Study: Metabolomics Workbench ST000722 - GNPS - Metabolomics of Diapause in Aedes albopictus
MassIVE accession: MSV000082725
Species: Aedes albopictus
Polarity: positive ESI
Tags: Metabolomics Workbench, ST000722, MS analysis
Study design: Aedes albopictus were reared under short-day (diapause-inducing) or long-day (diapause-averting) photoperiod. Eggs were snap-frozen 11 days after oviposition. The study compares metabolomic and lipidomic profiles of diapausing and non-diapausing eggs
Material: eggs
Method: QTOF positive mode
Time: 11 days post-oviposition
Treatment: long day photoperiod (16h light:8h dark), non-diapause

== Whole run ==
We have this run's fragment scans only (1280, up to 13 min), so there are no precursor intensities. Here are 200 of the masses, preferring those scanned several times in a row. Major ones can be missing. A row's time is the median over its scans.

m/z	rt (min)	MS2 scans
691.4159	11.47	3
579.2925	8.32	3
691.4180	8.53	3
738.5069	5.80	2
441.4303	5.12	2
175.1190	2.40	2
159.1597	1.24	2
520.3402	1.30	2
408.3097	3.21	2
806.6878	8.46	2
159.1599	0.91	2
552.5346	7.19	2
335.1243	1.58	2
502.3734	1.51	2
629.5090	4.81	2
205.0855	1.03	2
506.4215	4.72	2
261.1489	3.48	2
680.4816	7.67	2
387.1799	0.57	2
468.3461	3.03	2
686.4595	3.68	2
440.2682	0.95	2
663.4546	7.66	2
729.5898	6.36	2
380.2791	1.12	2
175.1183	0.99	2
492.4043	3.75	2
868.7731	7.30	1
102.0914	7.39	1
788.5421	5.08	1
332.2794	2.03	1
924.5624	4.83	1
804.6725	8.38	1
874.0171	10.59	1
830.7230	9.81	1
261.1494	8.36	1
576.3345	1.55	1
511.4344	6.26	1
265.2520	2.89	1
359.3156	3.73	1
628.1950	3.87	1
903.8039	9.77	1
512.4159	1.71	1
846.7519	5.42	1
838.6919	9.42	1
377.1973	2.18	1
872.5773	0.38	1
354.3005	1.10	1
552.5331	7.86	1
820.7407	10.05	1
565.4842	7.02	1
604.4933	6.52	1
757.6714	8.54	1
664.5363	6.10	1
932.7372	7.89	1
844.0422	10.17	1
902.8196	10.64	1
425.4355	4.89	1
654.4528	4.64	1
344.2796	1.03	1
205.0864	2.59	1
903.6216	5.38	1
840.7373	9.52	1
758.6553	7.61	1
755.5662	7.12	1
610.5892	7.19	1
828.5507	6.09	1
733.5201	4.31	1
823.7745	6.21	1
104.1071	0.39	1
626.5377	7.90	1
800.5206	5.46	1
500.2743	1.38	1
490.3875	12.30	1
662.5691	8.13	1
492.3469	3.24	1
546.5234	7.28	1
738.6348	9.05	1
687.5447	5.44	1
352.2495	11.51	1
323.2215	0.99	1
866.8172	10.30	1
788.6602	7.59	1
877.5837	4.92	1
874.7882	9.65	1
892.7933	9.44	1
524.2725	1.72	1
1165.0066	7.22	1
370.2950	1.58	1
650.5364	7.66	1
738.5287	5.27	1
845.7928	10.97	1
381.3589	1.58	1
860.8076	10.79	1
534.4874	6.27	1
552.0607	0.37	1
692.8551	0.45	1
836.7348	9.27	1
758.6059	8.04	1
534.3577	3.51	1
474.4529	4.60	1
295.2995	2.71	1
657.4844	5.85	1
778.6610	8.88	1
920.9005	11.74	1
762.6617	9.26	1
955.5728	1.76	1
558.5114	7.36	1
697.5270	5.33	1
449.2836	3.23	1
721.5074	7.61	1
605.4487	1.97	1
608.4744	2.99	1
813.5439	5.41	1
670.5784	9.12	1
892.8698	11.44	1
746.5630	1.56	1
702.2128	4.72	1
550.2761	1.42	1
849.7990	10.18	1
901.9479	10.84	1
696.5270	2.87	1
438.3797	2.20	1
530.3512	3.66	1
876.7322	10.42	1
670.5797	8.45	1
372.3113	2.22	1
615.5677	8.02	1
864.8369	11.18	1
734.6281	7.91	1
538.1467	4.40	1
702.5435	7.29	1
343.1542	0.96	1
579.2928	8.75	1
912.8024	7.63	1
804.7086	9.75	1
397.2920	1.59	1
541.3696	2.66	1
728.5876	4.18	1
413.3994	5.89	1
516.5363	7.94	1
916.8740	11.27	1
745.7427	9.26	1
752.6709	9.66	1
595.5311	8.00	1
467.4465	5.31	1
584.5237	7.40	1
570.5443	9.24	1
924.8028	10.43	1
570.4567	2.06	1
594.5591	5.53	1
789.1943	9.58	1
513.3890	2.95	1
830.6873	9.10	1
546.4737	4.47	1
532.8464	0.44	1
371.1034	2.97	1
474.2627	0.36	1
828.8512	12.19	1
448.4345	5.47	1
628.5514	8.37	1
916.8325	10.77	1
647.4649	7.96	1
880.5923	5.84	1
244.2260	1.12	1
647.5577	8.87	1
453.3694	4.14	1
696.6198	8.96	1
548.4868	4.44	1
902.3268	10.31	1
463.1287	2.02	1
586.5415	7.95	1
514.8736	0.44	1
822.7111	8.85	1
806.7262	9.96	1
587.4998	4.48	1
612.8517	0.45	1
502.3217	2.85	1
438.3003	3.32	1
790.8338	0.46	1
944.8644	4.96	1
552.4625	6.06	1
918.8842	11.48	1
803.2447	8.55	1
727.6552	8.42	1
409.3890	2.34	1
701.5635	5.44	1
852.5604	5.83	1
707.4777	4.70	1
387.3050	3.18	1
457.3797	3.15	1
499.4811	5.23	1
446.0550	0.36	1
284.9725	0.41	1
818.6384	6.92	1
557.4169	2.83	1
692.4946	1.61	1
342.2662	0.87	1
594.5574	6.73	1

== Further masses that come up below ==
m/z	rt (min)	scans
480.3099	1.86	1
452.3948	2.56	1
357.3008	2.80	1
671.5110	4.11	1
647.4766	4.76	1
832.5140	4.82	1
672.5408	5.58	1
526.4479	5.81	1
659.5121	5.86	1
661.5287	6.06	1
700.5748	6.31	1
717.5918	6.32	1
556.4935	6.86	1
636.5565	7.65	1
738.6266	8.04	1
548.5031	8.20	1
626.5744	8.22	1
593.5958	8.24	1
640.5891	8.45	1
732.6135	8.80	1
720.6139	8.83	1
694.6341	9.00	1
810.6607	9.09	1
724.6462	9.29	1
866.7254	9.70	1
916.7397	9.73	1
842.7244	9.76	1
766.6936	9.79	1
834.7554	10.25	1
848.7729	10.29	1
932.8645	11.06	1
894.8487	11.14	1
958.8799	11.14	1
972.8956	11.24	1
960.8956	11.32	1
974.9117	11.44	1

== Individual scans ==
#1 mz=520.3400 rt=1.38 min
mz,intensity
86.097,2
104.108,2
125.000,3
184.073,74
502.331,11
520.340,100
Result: LPC 18:2, C26H50NO7P, [M+H]+; lysophosphatidylcholine by its class-specific fragments.
Annotated peaks: 125.000: C2H6O4P+; 184.073: C5H15NO4P+; 502.331: C26H49NO6P+ (H2O lost); 520.340: C26H51NO7P+ (precursor)

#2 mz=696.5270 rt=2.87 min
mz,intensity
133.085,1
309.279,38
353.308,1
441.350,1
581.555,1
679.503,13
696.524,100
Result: Tentatively CCCCCCCCC=CCCCCCCCC(=O)OCCOCCOCCOCCOCCOCCOCCOCCOCCO or a related isomer (C36H70O11, [M+NH4]+). (p = 0.59). Likely class: Fatty Acyls.
Annotated peaks: 309.279: C20H37O2+; 679.503: C36H71O11+ (NH3 lost); 696.524: C36H74NO11+ (precursor)

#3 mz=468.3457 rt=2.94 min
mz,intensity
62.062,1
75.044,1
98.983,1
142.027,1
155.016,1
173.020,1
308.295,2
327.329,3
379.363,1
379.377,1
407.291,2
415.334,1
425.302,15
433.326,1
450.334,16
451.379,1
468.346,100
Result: Probably LPE O-18:0, C23H50NO6P, as [M+H]+. (p = 0.73).
Annotated peaks: 75.044: C3H7O2+; 98.983: H4O4P+; 142.027: C2H9NO4P+; 173.020: C3H10O6P+; 308.295: C20H38NO+; 407.291: C21H44O5P+ (C2H7NO lost); 425.302: C21H46O6P+ (C2H5N lost); 450.334: C23H49NO5P+ (H2O lost); 468.346: C23H51NO6P+ (precursor)

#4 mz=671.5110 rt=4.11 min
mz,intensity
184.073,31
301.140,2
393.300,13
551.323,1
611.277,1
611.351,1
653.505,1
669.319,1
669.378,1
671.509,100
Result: sphingomyelin; SM 32:3;O2; C37H71N2O6P; [M+H]+. Only the total of carbons and double bonds is known.
Annotated peaks: 184.073: C5H15NO4P+; 671.509: C37H72N2O6P+ (precursor)

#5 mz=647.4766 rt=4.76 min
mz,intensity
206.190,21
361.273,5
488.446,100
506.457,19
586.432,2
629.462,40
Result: A weak lead: PE-Cer 32:2;O3, C34H67N2O7P, [M+H]+. (p = 0.69).
Annotated peaks: 206.190: C14H24N+; 488.446: C32H58NO2+; 506.457: C32H60NO3+; 629.462: C34H66N2O6P+ (H2O lost)

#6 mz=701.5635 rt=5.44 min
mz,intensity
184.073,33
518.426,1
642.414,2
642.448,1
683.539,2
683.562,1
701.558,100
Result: Level 3: SM 34:2;O2 | C39H77N2O6P | [M+H]+.
Annotated peaks: 184.073: C5H15NO4P+; 701.558: C39H78N2O6P+ (precursor)

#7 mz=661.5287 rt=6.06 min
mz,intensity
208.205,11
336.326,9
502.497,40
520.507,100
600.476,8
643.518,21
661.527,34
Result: A weak lead: PE-Cer 34:1;O2, C36H73N2O6P, [M+H]+. (p = 0.56).
Annotated peaks: 208.205: C14H26N+; 336.326: C22H42NO+; 502.497: C34H64NO+; 520.507: C34H66NO2+; 600.476: C34H67NO5P+ (C2H7NO lost); 643.518: C36H72N2O5P+ (H2O lost); 661.527: C36H74N2O6P+ (precursor)

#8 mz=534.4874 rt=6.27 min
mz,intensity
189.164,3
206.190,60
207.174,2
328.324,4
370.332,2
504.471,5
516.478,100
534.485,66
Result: Probably Cer 34:3;O2, C34H63NO3, as [M+H]+. (p = 0.70).
Annotated peaks: 206.190: C14H24N+; 516.478: C34H62NO2+ (H2O lost); 534.485: C34H64NO3+ (precursor)

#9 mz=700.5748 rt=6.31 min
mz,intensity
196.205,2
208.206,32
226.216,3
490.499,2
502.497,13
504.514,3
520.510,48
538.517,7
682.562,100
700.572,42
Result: Probably HexCer 34:1;O2, C40H77NO8, as [M+H]+. (p = 0.82).
Annotated peaks: 208.206: C14H26N+; 502.497: C34H64NO+; 520.510: C34H66NO2+; 538.517: C34H68NO3+; 682.562: C40H76NO7+ (H2O lost); 700.572: C40H78NO8+ (precursor)

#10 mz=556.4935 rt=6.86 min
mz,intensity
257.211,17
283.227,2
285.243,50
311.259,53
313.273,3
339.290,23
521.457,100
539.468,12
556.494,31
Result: diacylglycerol; DG 30:1; C33H62O5; [M+NH4]+.
Annotated peaks: 257.211: C15H29O3+; 285.243: C17H33O3+; 311.259: C19H35O3+; 339.290: C21H39O3+; 521.457: C33H61O4+ (H2O + NH3 lost); 539.468: C33H63O5+ (NH3 lost); 556.494: C33H66NO5+ (precursor)

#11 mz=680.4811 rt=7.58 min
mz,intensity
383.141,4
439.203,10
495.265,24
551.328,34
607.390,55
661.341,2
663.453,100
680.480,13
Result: Likely Tris(2,4-di-tert-butylphenyl)phosphate, CC(C)(C)c1ccc(OP(=O)(Oc2ccc(C(C)(C)C)cc2C(C)(C)C)Oc2ccc(C(C)(C)C)cc2C(C)(C)C)c(C(C)(C)C)c1 (C42H63O4P, [M+NH4]+). (p = 0.73). Likely class: Organic phosphoric acids and derivatives.
Annotated peaks: 439.203: C26H32O4P+; 495.265: C30H40O4P+; 551.328: C34H48O4P+; 607.390: C38H56O4P+ (C4H11N lost); 663.453: C42H64O4P+ (NH3 lost); 680.480: C42H67NO4P+ (precursor)
Chance of each structure for C42H63O4P [M+NH4]+: Tris(2,4-di-tert-butylphenyl)phosphate, CC(C)(C)c1ccc(OP(=O)(Oc2ccc(C(C)(C)C)cc2C(C)(C)C)Oc2ccc(C(C)(C)C)cc2C(C)(C)C)c(C(C)(C)C)c1 (73%); tris(3,5-ditert-butylphenyl) phosphate, CC(C)(C)c1cc(OP(=O)(Oc2cc(C(C)(C)C)cc(C(C)(C)C)c2)Oc2cc(C(C)(C)C)cc(C(C)(C)C)c2)cc(C(C)(C)C)c1 (4%); none of these (23%)

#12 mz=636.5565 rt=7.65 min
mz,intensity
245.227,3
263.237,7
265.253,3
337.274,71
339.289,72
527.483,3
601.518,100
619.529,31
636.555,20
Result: DG 18:1_18:2, C39H70O5, [M+NH4]+; diacylglycerol by its class-specific fragments.
Annotated peaks: 263.237: C18H31O+; 337.274: C21H37O3+; 339.289: C21H39O3+; 601.518: C39H69O4+ (H2O + NH3 lost); 619.529: C39H71O5+ (NH3 lost); 636.555: C39H74NO5+ (precursor)

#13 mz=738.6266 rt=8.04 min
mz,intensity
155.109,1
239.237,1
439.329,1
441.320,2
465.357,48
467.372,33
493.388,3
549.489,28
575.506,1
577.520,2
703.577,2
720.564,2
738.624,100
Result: Tentatively CCCCCC=CCC=CCCCCCCCC(=O)OCC(CO)COC(=O)CCCC(=O)OC(CCCCCCCC)CCCCCCCC or a related isomer (C44H80O7, [M+NH4]+). (p = 0.51).
Annotated peaks: 441.320: C25H45O6+; 465.357: C28H49O5+; 467.372: C28H51O5+; 493.388: C30H53O5+; 549.489: C35H65O4+; 577.520: C37H69O4+; 738.624: C44H84NO7+ (precursor)

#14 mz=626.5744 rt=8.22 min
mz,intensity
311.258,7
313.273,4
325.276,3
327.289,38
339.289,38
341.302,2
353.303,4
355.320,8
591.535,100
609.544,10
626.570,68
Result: [M+NH4]+ of DG 17:0_18:1, C38H72O5 (rule-based lipid annotation).
Annotated peaks: 311.258: C19H35O3+; 327.289: C20H39O3+; 339.289: C21H39O3+; 353.303: C22H41O3+; 355.320: C22H43O3+; 591.535: C38H71O4+ (H2O + NH3 lost); 609.544: C38H73O5+ (NH3 lost); 626.570: C38H76NO5+ (precursor)

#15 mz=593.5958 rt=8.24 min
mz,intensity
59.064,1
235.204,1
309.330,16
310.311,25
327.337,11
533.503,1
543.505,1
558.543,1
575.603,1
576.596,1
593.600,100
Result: [M+H]+ of C38H76N2O2; probably CCCCCCCCCCCCCCCCCC(=O)NCCNC(=O)CCCCCCCCCCCCCCCCC or a near isomer. (p = 0.74). Likely class: Fatty Acyls.
Annotated peaks: 310.311: C20H40NO+; 327.337: C20H43N2O+; 593.600: C38H77N2O2+ (precursor)

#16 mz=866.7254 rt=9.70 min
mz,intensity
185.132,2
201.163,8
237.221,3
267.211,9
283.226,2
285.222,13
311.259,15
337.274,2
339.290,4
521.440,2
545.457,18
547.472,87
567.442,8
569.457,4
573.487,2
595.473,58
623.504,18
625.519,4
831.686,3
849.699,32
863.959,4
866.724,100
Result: Level 3: TG 52:7 | C55H92O6 | [M+NH4]+. Only the total of carbons and double bonds is known.
Annotated peaks: 201.163: C15H21+; 267.211: C20H27+; 285.222: C20H29O+; 311.259: C19H35O3+; 339.290: C21H39O3+; 545.457: C35H61O4+; 547.472: C35H63O4+; 567.442: C37H59O4+; 569.457: C37H61O4+; 595.473: C39H63O4+; 623.504: C41H67O4+; 625.519: C41H69O4+; 849.699: C55H93O6+ (NH3 lost); 866.724: C55H96NO6+ (precursor)

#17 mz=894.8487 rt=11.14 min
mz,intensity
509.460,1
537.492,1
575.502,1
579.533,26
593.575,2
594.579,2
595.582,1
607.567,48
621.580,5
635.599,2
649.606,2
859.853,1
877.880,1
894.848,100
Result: triacylglycerol; TG 53:0; C56H108O6; [M+NH4]+. Sum composition; the individual chains are not resolved.
Annotated peaks: 579.533: C37H71O4+; 607.567: C39H75O4+; 621.580: C40H77O4+; 894.848: C56H112NO6+ (precursor)

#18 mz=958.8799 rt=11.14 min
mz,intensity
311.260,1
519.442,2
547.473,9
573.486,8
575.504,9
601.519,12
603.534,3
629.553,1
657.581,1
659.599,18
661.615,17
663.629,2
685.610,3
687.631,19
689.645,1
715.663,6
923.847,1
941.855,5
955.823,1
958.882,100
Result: [M+NH4]+ of TG 58:3, C61H112O6 (rule-based lipid annotation).
Annotated peaks: 519.442: C33H59O4+; 547.473: C35H63O4+; 573.486: C37H65O4+; 575.504: C37H67O4+; 601.519: C39H69O4+; 603.534: C39H71O4+; 657.581: C43H77O4+; 659.599: C43H79O4+; 661.615: C43H81O4+; 663.629: C43H83O4+; 685.610: C45H81O4+; 687.631: C45H83O4+; 715.663: C47H87O4+; 941.855: C61H113O6+ (NH3 lost); 958.882: C61H116NO6+ (precursor)

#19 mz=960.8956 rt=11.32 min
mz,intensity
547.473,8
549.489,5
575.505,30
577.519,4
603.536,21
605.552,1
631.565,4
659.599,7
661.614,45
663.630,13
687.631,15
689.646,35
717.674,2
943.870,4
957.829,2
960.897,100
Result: [M+NH4]+ of TG 58:2, C61H114O6 (rule-based lipid annotation).
Annotated peaks: 547.473: C35H63O4+; 549.489: C35H65O4+; 575.505: C37H67O4+; 577.519: C37H69O4+; 603.536: C39H71O4+; 631.565: C41H75O4+; 659.599: C43H79O4+; 661.614: C43H81O4+; 663.630: C43H83O4+; 687.631: C45H83O4+; 689.646: C45H85O4+; 717.674: C47H89O4+; 943.870: C61H115O6+ (NH3 lost); 960.897: C61H118NO6+ (precursor)

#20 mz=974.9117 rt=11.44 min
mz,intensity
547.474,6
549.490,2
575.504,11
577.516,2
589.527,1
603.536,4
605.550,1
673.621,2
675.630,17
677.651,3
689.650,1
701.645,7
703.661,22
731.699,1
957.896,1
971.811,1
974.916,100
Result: [M+NH4]+ of TG 59:2, C62H116O6 (rule-based lipid annotation). Only the total of carbons and double bonds is known.
Annotated peaks: 547.474: C35H63O4+; 549.490: C35H65O4+; 575.504: C37H67O4+; 577.516: C37H69O4+; 603.536: C39H71O4+; 675.630: C44H83O4+; 701.645: C46H85O4+; 703.661: C46H87O4+; 974.916: C62H120NO6+ (precursor)

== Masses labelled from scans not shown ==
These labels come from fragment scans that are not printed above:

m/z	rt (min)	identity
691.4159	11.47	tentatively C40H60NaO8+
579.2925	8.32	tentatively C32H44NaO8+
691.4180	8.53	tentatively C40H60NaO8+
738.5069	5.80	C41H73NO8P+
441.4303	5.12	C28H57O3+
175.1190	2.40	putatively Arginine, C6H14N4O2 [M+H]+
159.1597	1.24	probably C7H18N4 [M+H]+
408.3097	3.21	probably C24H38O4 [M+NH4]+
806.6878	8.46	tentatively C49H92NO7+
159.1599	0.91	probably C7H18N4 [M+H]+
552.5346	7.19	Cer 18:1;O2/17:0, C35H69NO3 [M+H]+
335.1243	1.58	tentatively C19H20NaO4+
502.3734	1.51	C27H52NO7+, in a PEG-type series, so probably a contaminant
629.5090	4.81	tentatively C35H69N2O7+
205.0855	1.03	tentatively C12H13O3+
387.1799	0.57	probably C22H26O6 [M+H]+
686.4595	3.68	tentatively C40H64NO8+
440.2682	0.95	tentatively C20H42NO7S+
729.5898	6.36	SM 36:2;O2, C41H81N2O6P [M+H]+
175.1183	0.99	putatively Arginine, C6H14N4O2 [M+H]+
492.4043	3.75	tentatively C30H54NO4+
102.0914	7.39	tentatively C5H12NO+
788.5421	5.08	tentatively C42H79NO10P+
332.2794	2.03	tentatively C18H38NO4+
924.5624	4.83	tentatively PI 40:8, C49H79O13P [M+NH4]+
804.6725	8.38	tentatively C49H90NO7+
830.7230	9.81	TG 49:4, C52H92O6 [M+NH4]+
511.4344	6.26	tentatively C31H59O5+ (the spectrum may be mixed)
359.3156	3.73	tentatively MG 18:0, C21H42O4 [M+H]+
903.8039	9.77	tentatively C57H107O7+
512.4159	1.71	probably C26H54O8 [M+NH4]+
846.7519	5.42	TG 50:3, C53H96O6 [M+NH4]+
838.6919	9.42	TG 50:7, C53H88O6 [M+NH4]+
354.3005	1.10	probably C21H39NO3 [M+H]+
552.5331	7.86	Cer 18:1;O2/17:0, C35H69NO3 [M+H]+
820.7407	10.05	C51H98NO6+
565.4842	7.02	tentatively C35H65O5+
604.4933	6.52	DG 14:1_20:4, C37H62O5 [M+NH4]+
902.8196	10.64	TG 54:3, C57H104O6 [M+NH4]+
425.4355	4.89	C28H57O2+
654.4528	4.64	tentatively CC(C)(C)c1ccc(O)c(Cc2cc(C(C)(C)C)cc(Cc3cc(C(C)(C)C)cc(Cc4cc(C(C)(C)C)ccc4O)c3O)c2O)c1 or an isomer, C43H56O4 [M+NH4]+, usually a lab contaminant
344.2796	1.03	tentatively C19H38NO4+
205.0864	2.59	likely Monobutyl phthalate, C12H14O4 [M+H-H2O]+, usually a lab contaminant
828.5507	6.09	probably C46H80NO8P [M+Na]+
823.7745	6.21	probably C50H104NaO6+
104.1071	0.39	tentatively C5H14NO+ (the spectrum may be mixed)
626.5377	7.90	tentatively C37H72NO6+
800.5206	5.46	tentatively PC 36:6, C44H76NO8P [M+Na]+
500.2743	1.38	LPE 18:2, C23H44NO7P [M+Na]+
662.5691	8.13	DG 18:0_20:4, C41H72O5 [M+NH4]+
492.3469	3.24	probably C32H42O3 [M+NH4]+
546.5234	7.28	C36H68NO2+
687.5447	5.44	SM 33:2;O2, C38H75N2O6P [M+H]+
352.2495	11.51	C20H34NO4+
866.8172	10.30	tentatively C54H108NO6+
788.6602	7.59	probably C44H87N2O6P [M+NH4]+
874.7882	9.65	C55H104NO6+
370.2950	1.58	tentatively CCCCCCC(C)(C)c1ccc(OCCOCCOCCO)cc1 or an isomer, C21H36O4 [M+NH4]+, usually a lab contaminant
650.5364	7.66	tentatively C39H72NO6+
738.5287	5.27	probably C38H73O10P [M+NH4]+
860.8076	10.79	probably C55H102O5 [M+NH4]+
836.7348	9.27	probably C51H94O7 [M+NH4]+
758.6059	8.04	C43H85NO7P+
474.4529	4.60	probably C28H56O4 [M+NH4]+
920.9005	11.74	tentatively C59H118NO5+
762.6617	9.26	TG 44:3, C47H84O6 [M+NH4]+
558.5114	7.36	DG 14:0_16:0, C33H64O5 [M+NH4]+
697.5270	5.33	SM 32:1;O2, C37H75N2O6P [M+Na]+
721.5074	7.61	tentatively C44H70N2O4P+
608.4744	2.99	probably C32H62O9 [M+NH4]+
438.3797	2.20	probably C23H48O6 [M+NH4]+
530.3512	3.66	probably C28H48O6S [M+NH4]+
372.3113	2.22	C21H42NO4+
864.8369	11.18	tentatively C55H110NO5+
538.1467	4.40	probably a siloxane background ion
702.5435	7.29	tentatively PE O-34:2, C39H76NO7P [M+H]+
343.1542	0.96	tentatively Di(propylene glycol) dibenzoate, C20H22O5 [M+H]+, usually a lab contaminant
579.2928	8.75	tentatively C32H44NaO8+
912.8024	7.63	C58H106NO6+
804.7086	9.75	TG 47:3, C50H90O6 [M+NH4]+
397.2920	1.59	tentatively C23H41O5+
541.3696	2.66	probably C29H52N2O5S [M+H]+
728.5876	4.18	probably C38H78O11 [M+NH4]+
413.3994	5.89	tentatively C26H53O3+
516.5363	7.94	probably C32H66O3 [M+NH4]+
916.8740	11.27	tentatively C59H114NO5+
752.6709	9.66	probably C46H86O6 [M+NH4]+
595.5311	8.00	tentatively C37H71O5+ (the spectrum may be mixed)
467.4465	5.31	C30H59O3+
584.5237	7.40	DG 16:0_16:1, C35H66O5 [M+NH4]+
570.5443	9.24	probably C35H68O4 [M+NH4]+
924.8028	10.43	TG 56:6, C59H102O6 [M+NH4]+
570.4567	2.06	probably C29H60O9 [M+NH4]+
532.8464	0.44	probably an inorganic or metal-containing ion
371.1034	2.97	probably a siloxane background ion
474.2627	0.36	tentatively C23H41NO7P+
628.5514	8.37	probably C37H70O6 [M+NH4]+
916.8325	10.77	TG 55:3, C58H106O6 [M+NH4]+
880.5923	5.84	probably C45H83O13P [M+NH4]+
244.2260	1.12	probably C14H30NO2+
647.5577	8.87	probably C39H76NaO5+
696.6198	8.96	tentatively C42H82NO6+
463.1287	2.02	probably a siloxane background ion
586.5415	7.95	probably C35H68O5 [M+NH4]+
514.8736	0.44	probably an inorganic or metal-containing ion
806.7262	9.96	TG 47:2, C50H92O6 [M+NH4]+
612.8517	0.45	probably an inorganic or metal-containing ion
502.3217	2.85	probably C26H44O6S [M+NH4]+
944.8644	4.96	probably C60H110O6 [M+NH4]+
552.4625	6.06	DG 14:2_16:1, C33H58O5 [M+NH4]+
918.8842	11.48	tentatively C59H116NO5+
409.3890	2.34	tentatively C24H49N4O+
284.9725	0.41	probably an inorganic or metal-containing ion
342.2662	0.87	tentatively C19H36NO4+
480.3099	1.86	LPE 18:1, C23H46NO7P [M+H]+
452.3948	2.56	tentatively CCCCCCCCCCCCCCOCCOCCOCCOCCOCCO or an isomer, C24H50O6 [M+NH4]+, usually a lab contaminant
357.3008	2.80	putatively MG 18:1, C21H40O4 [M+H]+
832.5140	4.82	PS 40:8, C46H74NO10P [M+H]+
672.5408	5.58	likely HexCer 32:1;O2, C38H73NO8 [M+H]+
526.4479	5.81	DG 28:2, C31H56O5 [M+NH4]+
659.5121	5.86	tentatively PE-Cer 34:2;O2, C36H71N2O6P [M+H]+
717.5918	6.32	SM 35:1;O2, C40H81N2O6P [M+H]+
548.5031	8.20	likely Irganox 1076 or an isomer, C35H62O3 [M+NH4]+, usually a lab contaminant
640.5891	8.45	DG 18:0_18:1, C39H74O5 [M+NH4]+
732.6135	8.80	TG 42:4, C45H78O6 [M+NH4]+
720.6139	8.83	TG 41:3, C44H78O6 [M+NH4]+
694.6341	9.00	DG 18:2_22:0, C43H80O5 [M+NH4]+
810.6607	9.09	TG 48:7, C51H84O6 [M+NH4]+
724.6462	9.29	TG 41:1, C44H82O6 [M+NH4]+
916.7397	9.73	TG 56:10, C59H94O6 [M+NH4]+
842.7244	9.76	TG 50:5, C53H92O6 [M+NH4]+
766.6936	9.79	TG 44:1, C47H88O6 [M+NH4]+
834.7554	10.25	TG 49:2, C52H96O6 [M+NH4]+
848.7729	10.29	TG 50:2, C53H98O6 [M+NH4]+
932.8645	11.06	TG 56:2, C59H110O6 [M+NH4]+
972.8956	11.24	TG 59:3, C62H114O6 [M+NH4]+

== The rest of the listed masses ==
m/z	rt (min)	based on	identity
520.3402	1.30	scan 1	LPC 18:2, C26H50NO7P [M+H]+
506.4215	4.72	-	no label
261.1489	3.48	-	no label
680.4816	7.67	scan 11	likely Tris(2,4-di-tert-butylphenyl)phosphate, C42H63O4P [M+NH4]+, usually a lab contaminant
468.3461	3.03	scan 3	likely LPE O-18:0, C23H50NO6P [M+H]+
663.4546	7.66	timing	probably [M+H]+ of the molecule that gives 680.4816 (likely Tris(2,4-di-tert-butylphenyl)phosphate), usually a lab contaminant
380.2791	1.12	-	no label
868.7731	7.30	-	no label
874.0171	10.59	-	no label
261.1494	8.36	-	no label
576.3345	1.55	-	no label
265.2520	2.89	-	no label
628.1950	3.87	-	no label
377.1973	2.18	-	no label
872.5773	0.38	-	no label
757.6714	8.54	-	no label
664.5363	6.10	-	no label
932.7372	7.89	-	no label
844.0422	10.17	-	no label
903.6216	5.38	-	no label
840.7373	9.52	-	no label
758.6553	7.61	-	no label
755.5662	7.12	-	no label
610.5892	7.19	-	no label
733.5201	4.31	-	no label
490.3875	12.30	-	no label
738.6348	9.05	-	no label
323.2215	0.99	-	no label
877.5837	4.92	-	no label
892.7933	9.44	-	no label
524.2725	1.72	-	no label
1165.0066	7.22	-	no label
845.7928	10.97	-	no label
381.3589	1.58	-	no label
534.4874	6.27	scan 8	likely Cer 34:3;O2, C34H63NO3 [M+H]+
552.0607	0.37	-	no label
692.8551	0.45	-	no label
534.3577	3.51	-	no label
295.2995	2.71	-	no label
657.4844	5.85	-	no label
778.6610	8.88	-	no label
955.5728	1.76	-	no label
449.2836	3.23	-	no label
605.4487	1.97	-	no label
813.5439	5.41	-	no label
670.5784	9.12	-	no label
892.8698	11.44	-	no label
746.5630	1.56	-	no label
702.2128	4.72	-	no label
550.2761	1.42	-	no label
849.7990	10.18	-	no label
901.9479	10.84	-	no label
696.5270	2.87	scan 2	tentatively CCCCCCCCC=CCCCCCCCC(=O)OCCOCCOCCOCCOCCOCCOCCOCCOCCO or an isomer, C36H70O11 [M+NH4]+, usually a lab contaminant
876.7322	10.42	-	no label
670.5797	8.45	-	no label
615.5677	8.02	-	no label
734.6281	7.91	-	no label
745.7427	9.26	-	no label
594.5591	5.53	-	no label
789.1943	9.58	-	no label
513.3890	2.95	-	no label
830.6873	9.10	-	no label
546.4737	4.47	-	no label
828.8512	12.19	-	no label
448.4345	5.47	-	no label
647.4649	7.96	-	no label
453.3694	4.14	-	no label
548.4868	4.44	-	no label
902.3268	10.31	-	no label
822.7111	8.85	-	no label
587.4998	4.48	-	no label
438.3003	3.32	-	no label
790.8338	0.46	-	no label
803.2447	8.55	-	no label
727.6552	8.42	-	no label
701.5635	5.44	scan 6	SM 34:2;O2, C39H77N2O6P [M+H]+
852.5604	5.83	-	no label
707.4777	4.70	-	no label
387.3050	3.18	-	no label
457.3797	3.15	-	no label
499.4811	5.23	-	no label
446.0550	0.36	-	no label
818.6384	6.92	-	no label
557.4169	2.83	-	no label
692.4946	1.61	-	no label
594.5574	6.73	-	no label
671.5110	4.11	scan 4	SM 32:3;O2, C37H71N2O6P [M+H]+
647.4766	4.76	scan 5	tentatively PE-Cer 32:2;O3, C34H67N2O7P [M+H]+
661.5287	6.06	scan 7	tentatively PE-Cer 34:1;O2, C36H73N2O6P [M+H]+
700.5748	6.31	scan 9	likely HexCer 34:1;O2, C40H77NO8 [M+H]+
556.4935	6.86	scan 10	DG 30:1, C33H62O5 [M+NH4]+
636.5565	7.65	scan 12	DG 18:1_18:2, C39H70O5 [M+NH4]+
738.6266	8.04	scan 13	tentatively CCCCCC=CCC=CCCCCCCCC(=O)OCC(CO)COC(=O)CCCC(=O)OC(CCCCCCCC)CCCCCCCC or an isomer, C44H80O7 [M+NH4]+
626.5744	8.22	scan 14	DG 17:0_18:1, C38H72O5 [M+NH4]+
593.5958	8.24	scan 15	likely CCCCCCCCCCCCCCCCCC(=O)NCCNC(=O)CCCCCCCCCCCCCCCCC or an isomer, C38H76N2O2 [M+H]+, usually a lab contaminant
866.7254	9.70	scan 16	TG 52:7, C55H92O6 [M+NH4]+
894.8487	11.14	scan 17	TG 53:0, C56H108O6 [M+NH4]+
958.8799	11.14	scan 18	TG 58:3, C61H112O6 [M+NH4]+
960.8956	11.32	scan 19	TG 58:2, C61H114O6 [M+NH4]+
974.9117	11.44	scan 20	TG 59:2, C62H116O6 [M+NH4]+

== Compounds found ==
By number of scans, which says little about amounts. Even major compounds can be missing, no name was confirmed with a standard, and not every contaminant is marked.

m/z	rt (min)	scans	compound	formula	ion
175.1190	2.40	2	putatively Arginine	C6H14N4O2	[M+H]+
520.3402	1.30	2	LPC 18:2	C26H50NO7P	[M+H]+
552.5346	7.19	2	Cer 18:1;O2/17:0	C35H69NO3	[M+H]+
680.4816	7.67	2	likely Tris(2,4-di-tert-butylphenyl)phosphate, usually a lab contaminant	C42H63O4P	[M+NH4]+
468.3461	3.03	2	likely LPE O-18:0	C23H50NO6P	[M+H]+
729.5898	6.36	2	SM 36:2;O2	C41H81N2O6P	[M+H]+
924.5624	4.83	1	tentatively PI 40:8	C49H79O13P	[M+NH4]+
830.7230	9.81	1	TG 49:4	C52H92O6	[M+NH4]+
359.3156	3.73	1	tentatively MG 18:0	C21H42O4	[M+H]+
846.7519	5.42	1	TG 50:3	C53H96O6	[M+NH4]+
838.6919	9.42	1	TG 50:7	C53H88O6	[M+NH4]+
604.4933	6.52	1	DG 14:1_20:4	C37H62O5	[M+NH4]+
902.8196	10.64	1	TG 54:3	C57H104O6	[M+NH4]+
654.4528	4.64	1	tentatively CC(C)(C)c1ccc(O)c(Cc2cc(C(C)(C)C)cc(Cc3cc(C(C)(C)C)cc(Cc4cc(C(C)(C)C)ccc4O)c3O)c2O)c1 or an isomer, usually a lab contaminant	C43H56O4	[M+NH4]+
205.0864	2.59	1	likely Monobutyl phthalate, usually a lab contaminant	C12H14O4	[M+H-H2O]+
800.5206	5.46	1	tentatively PC 36:6	C44H76NO8P	[M+Na]+
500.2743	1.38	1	LPE 18:2	C23H44NO7P	[M+Na]+
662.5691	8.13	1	DG 18:0_20:4	C41H72O5	[M+NH4]+
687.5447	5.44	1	SM 33:2;O2	C38H75N2O6P	[M+H]+
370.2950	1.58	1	tentatively CCCCCCC(C)(C)c1ccc(OCCOCCOCCO)cc1 or an isomer, usually a lab contaminant	C21H36O4	[M+NH4]+
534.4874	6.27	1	likely Cer 34:3;O2	C34H63NO3	[M+H]+
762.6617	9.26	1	TG 44:3	C47H84O6	[M+NH4]+
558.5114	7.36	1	DG 14:0_16:0	C33H64O5	[M+NH4]+
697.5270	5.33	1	SM 32:1;O2	C37H75N2O6P	[M+Na]+
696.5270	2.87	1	tentatively CCCCCCCCC=CCCCCCCCC(=O)OCCOCCOCCOCCOCCOCCOCCOCCOCCO or an isomer, usually a lab contaminant	C36H70O11	[M+NH4]+
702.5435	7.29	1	tentatively PE O-34:2	C39H76NO7P	[M+H]+
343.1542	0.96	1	tentatively Di(propylene glycol) dibenzoate, usually a lab contaminant	C20H22O5	[M+H]+
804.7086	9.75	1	TG 47:3	C50H90O6	[M+NH4]+
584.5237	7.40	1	DG 16:0_16:1	C35H66O5	[M+NH4]+
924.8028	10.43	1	TG 56:6	C59H102O6	[M+NH4]+
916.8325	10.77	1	TG 55:3	C58H106O6	[M+NH4]+
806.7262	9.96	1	TG 47:2	C50H92O6	[M+NH4]+
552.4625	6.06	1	DG 14:2_16:1	C33H58O5	[M+NH4]+
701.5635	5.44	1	SM 34:2;O2	C39H77N2O6P	[M+H]+
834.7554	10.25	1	TG 49:2	C52H96O6	[M+NH4]+
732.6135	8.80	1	TG 42:4	C45H78O6	[M+NH4]+
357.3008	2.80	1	putatively MG 18:1	C21H40O4	[M+H]+
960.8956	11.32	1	TG 58:2	C61H114O6	[M+NH4]+
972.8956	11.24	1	TG 59:3	C62H114O6	[M+NH4]+
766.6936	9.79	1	TG 44:1	C47H88O6	[M+NH4]+
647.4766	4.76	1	tentatively PE-Cer 32:2;O3	C34H67N2O7P	[M+H]+
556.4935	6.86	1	DG 30:1	C33H62O5	[M+NH4]+
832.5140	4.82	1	PS 40:8	C46H74NO10P	[M+H]+
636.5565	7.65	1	DG 18:1_18:2	C39H70O5	[M+NH4]+
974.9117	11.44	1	TG 59:2	C62H116O6	[M+NH4]+
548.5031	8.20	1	likely Irganox 1076 or an isomer, usually a lab contaminant	C35H62O3	[M+NH4]+
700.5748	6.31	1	likely HexCer 34:1;O2	C40H77NO8	[M+H]+
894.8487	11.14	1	TG 53:0	C56H108O6	[M+NH4]+
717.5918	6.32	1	SM 35:1;O2	C40H81N2O6P	[M+H]+
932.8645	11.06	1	TG 56:2	C59H110O6	[M+NH4]+
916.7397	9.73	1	TG 56:10	C59H94O6	[M+NH4]+
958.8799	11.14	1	TG 58:3	C61H112O6	[M+NH4]+
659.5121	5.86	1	tentatively PE-Cer 34:2;O2	C36H71N2O6P	[M+H]+
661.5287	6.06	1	tentatively PE-Cer 34:1;O2	C36H73N2O6P	[M+H]+
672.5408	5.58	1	likely HexCer 32:1;O2	C38H73NO8	[M+H]+
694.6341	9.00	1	DG 18:2_22:0	C43H80O5	[M+NH4]+
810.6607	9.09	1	TG 48:7	C51H84O6	[M+NH4]+
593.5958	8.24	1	likely CCCCCCCCCCCCCCCCCC(=O)NCCNC(=O)CCCCCCCCCCCCCCCCC or an isomer, usually a lab contaminant	C38H76N2O2	[M+H]+
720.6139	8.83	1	TG 41:3	C44H78O6	[M+NH4]+
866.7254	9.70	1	TG 52:7	C55H92O6	[M+NH4]+
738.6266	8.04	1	tentatively CCCCCC=CCC=CCCCCCCCC(=O)OCC(CO)COC(=O)CCCC(=O)OC(CCCCCCCC)CCCCCCCC or an isomer	C44H80O7	[M+NH4]+
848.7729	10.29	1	TG 50:2	C53H98O6	[M+NH4]+
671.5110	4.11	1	SM 32:3;O2	C37H71N2O6P	[M+H]+
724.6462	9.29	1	TG 41:1	C44H82O6	[M+NH4]+
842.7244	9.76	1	TG 50:5	C53H92O6	[M+NH4]+
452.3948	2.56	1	tentatively CCCCCCCCCCCCCCOCCOCCOCCOCCOCCO or an isomer, usually a lab contaminant	C24H50O6	[M+NH4]+
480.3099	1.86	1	LPE 18:1	C23H46NO7P	[M+H]+
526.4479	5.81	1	DG 28:2	C31H56O5	[M+NH4]+
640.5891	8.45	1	DG 18:0_18:1	C39H74O5	[M+NH4]+
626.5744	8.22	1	DG 17:0_18:1	C38H72O5	[M+NH4]+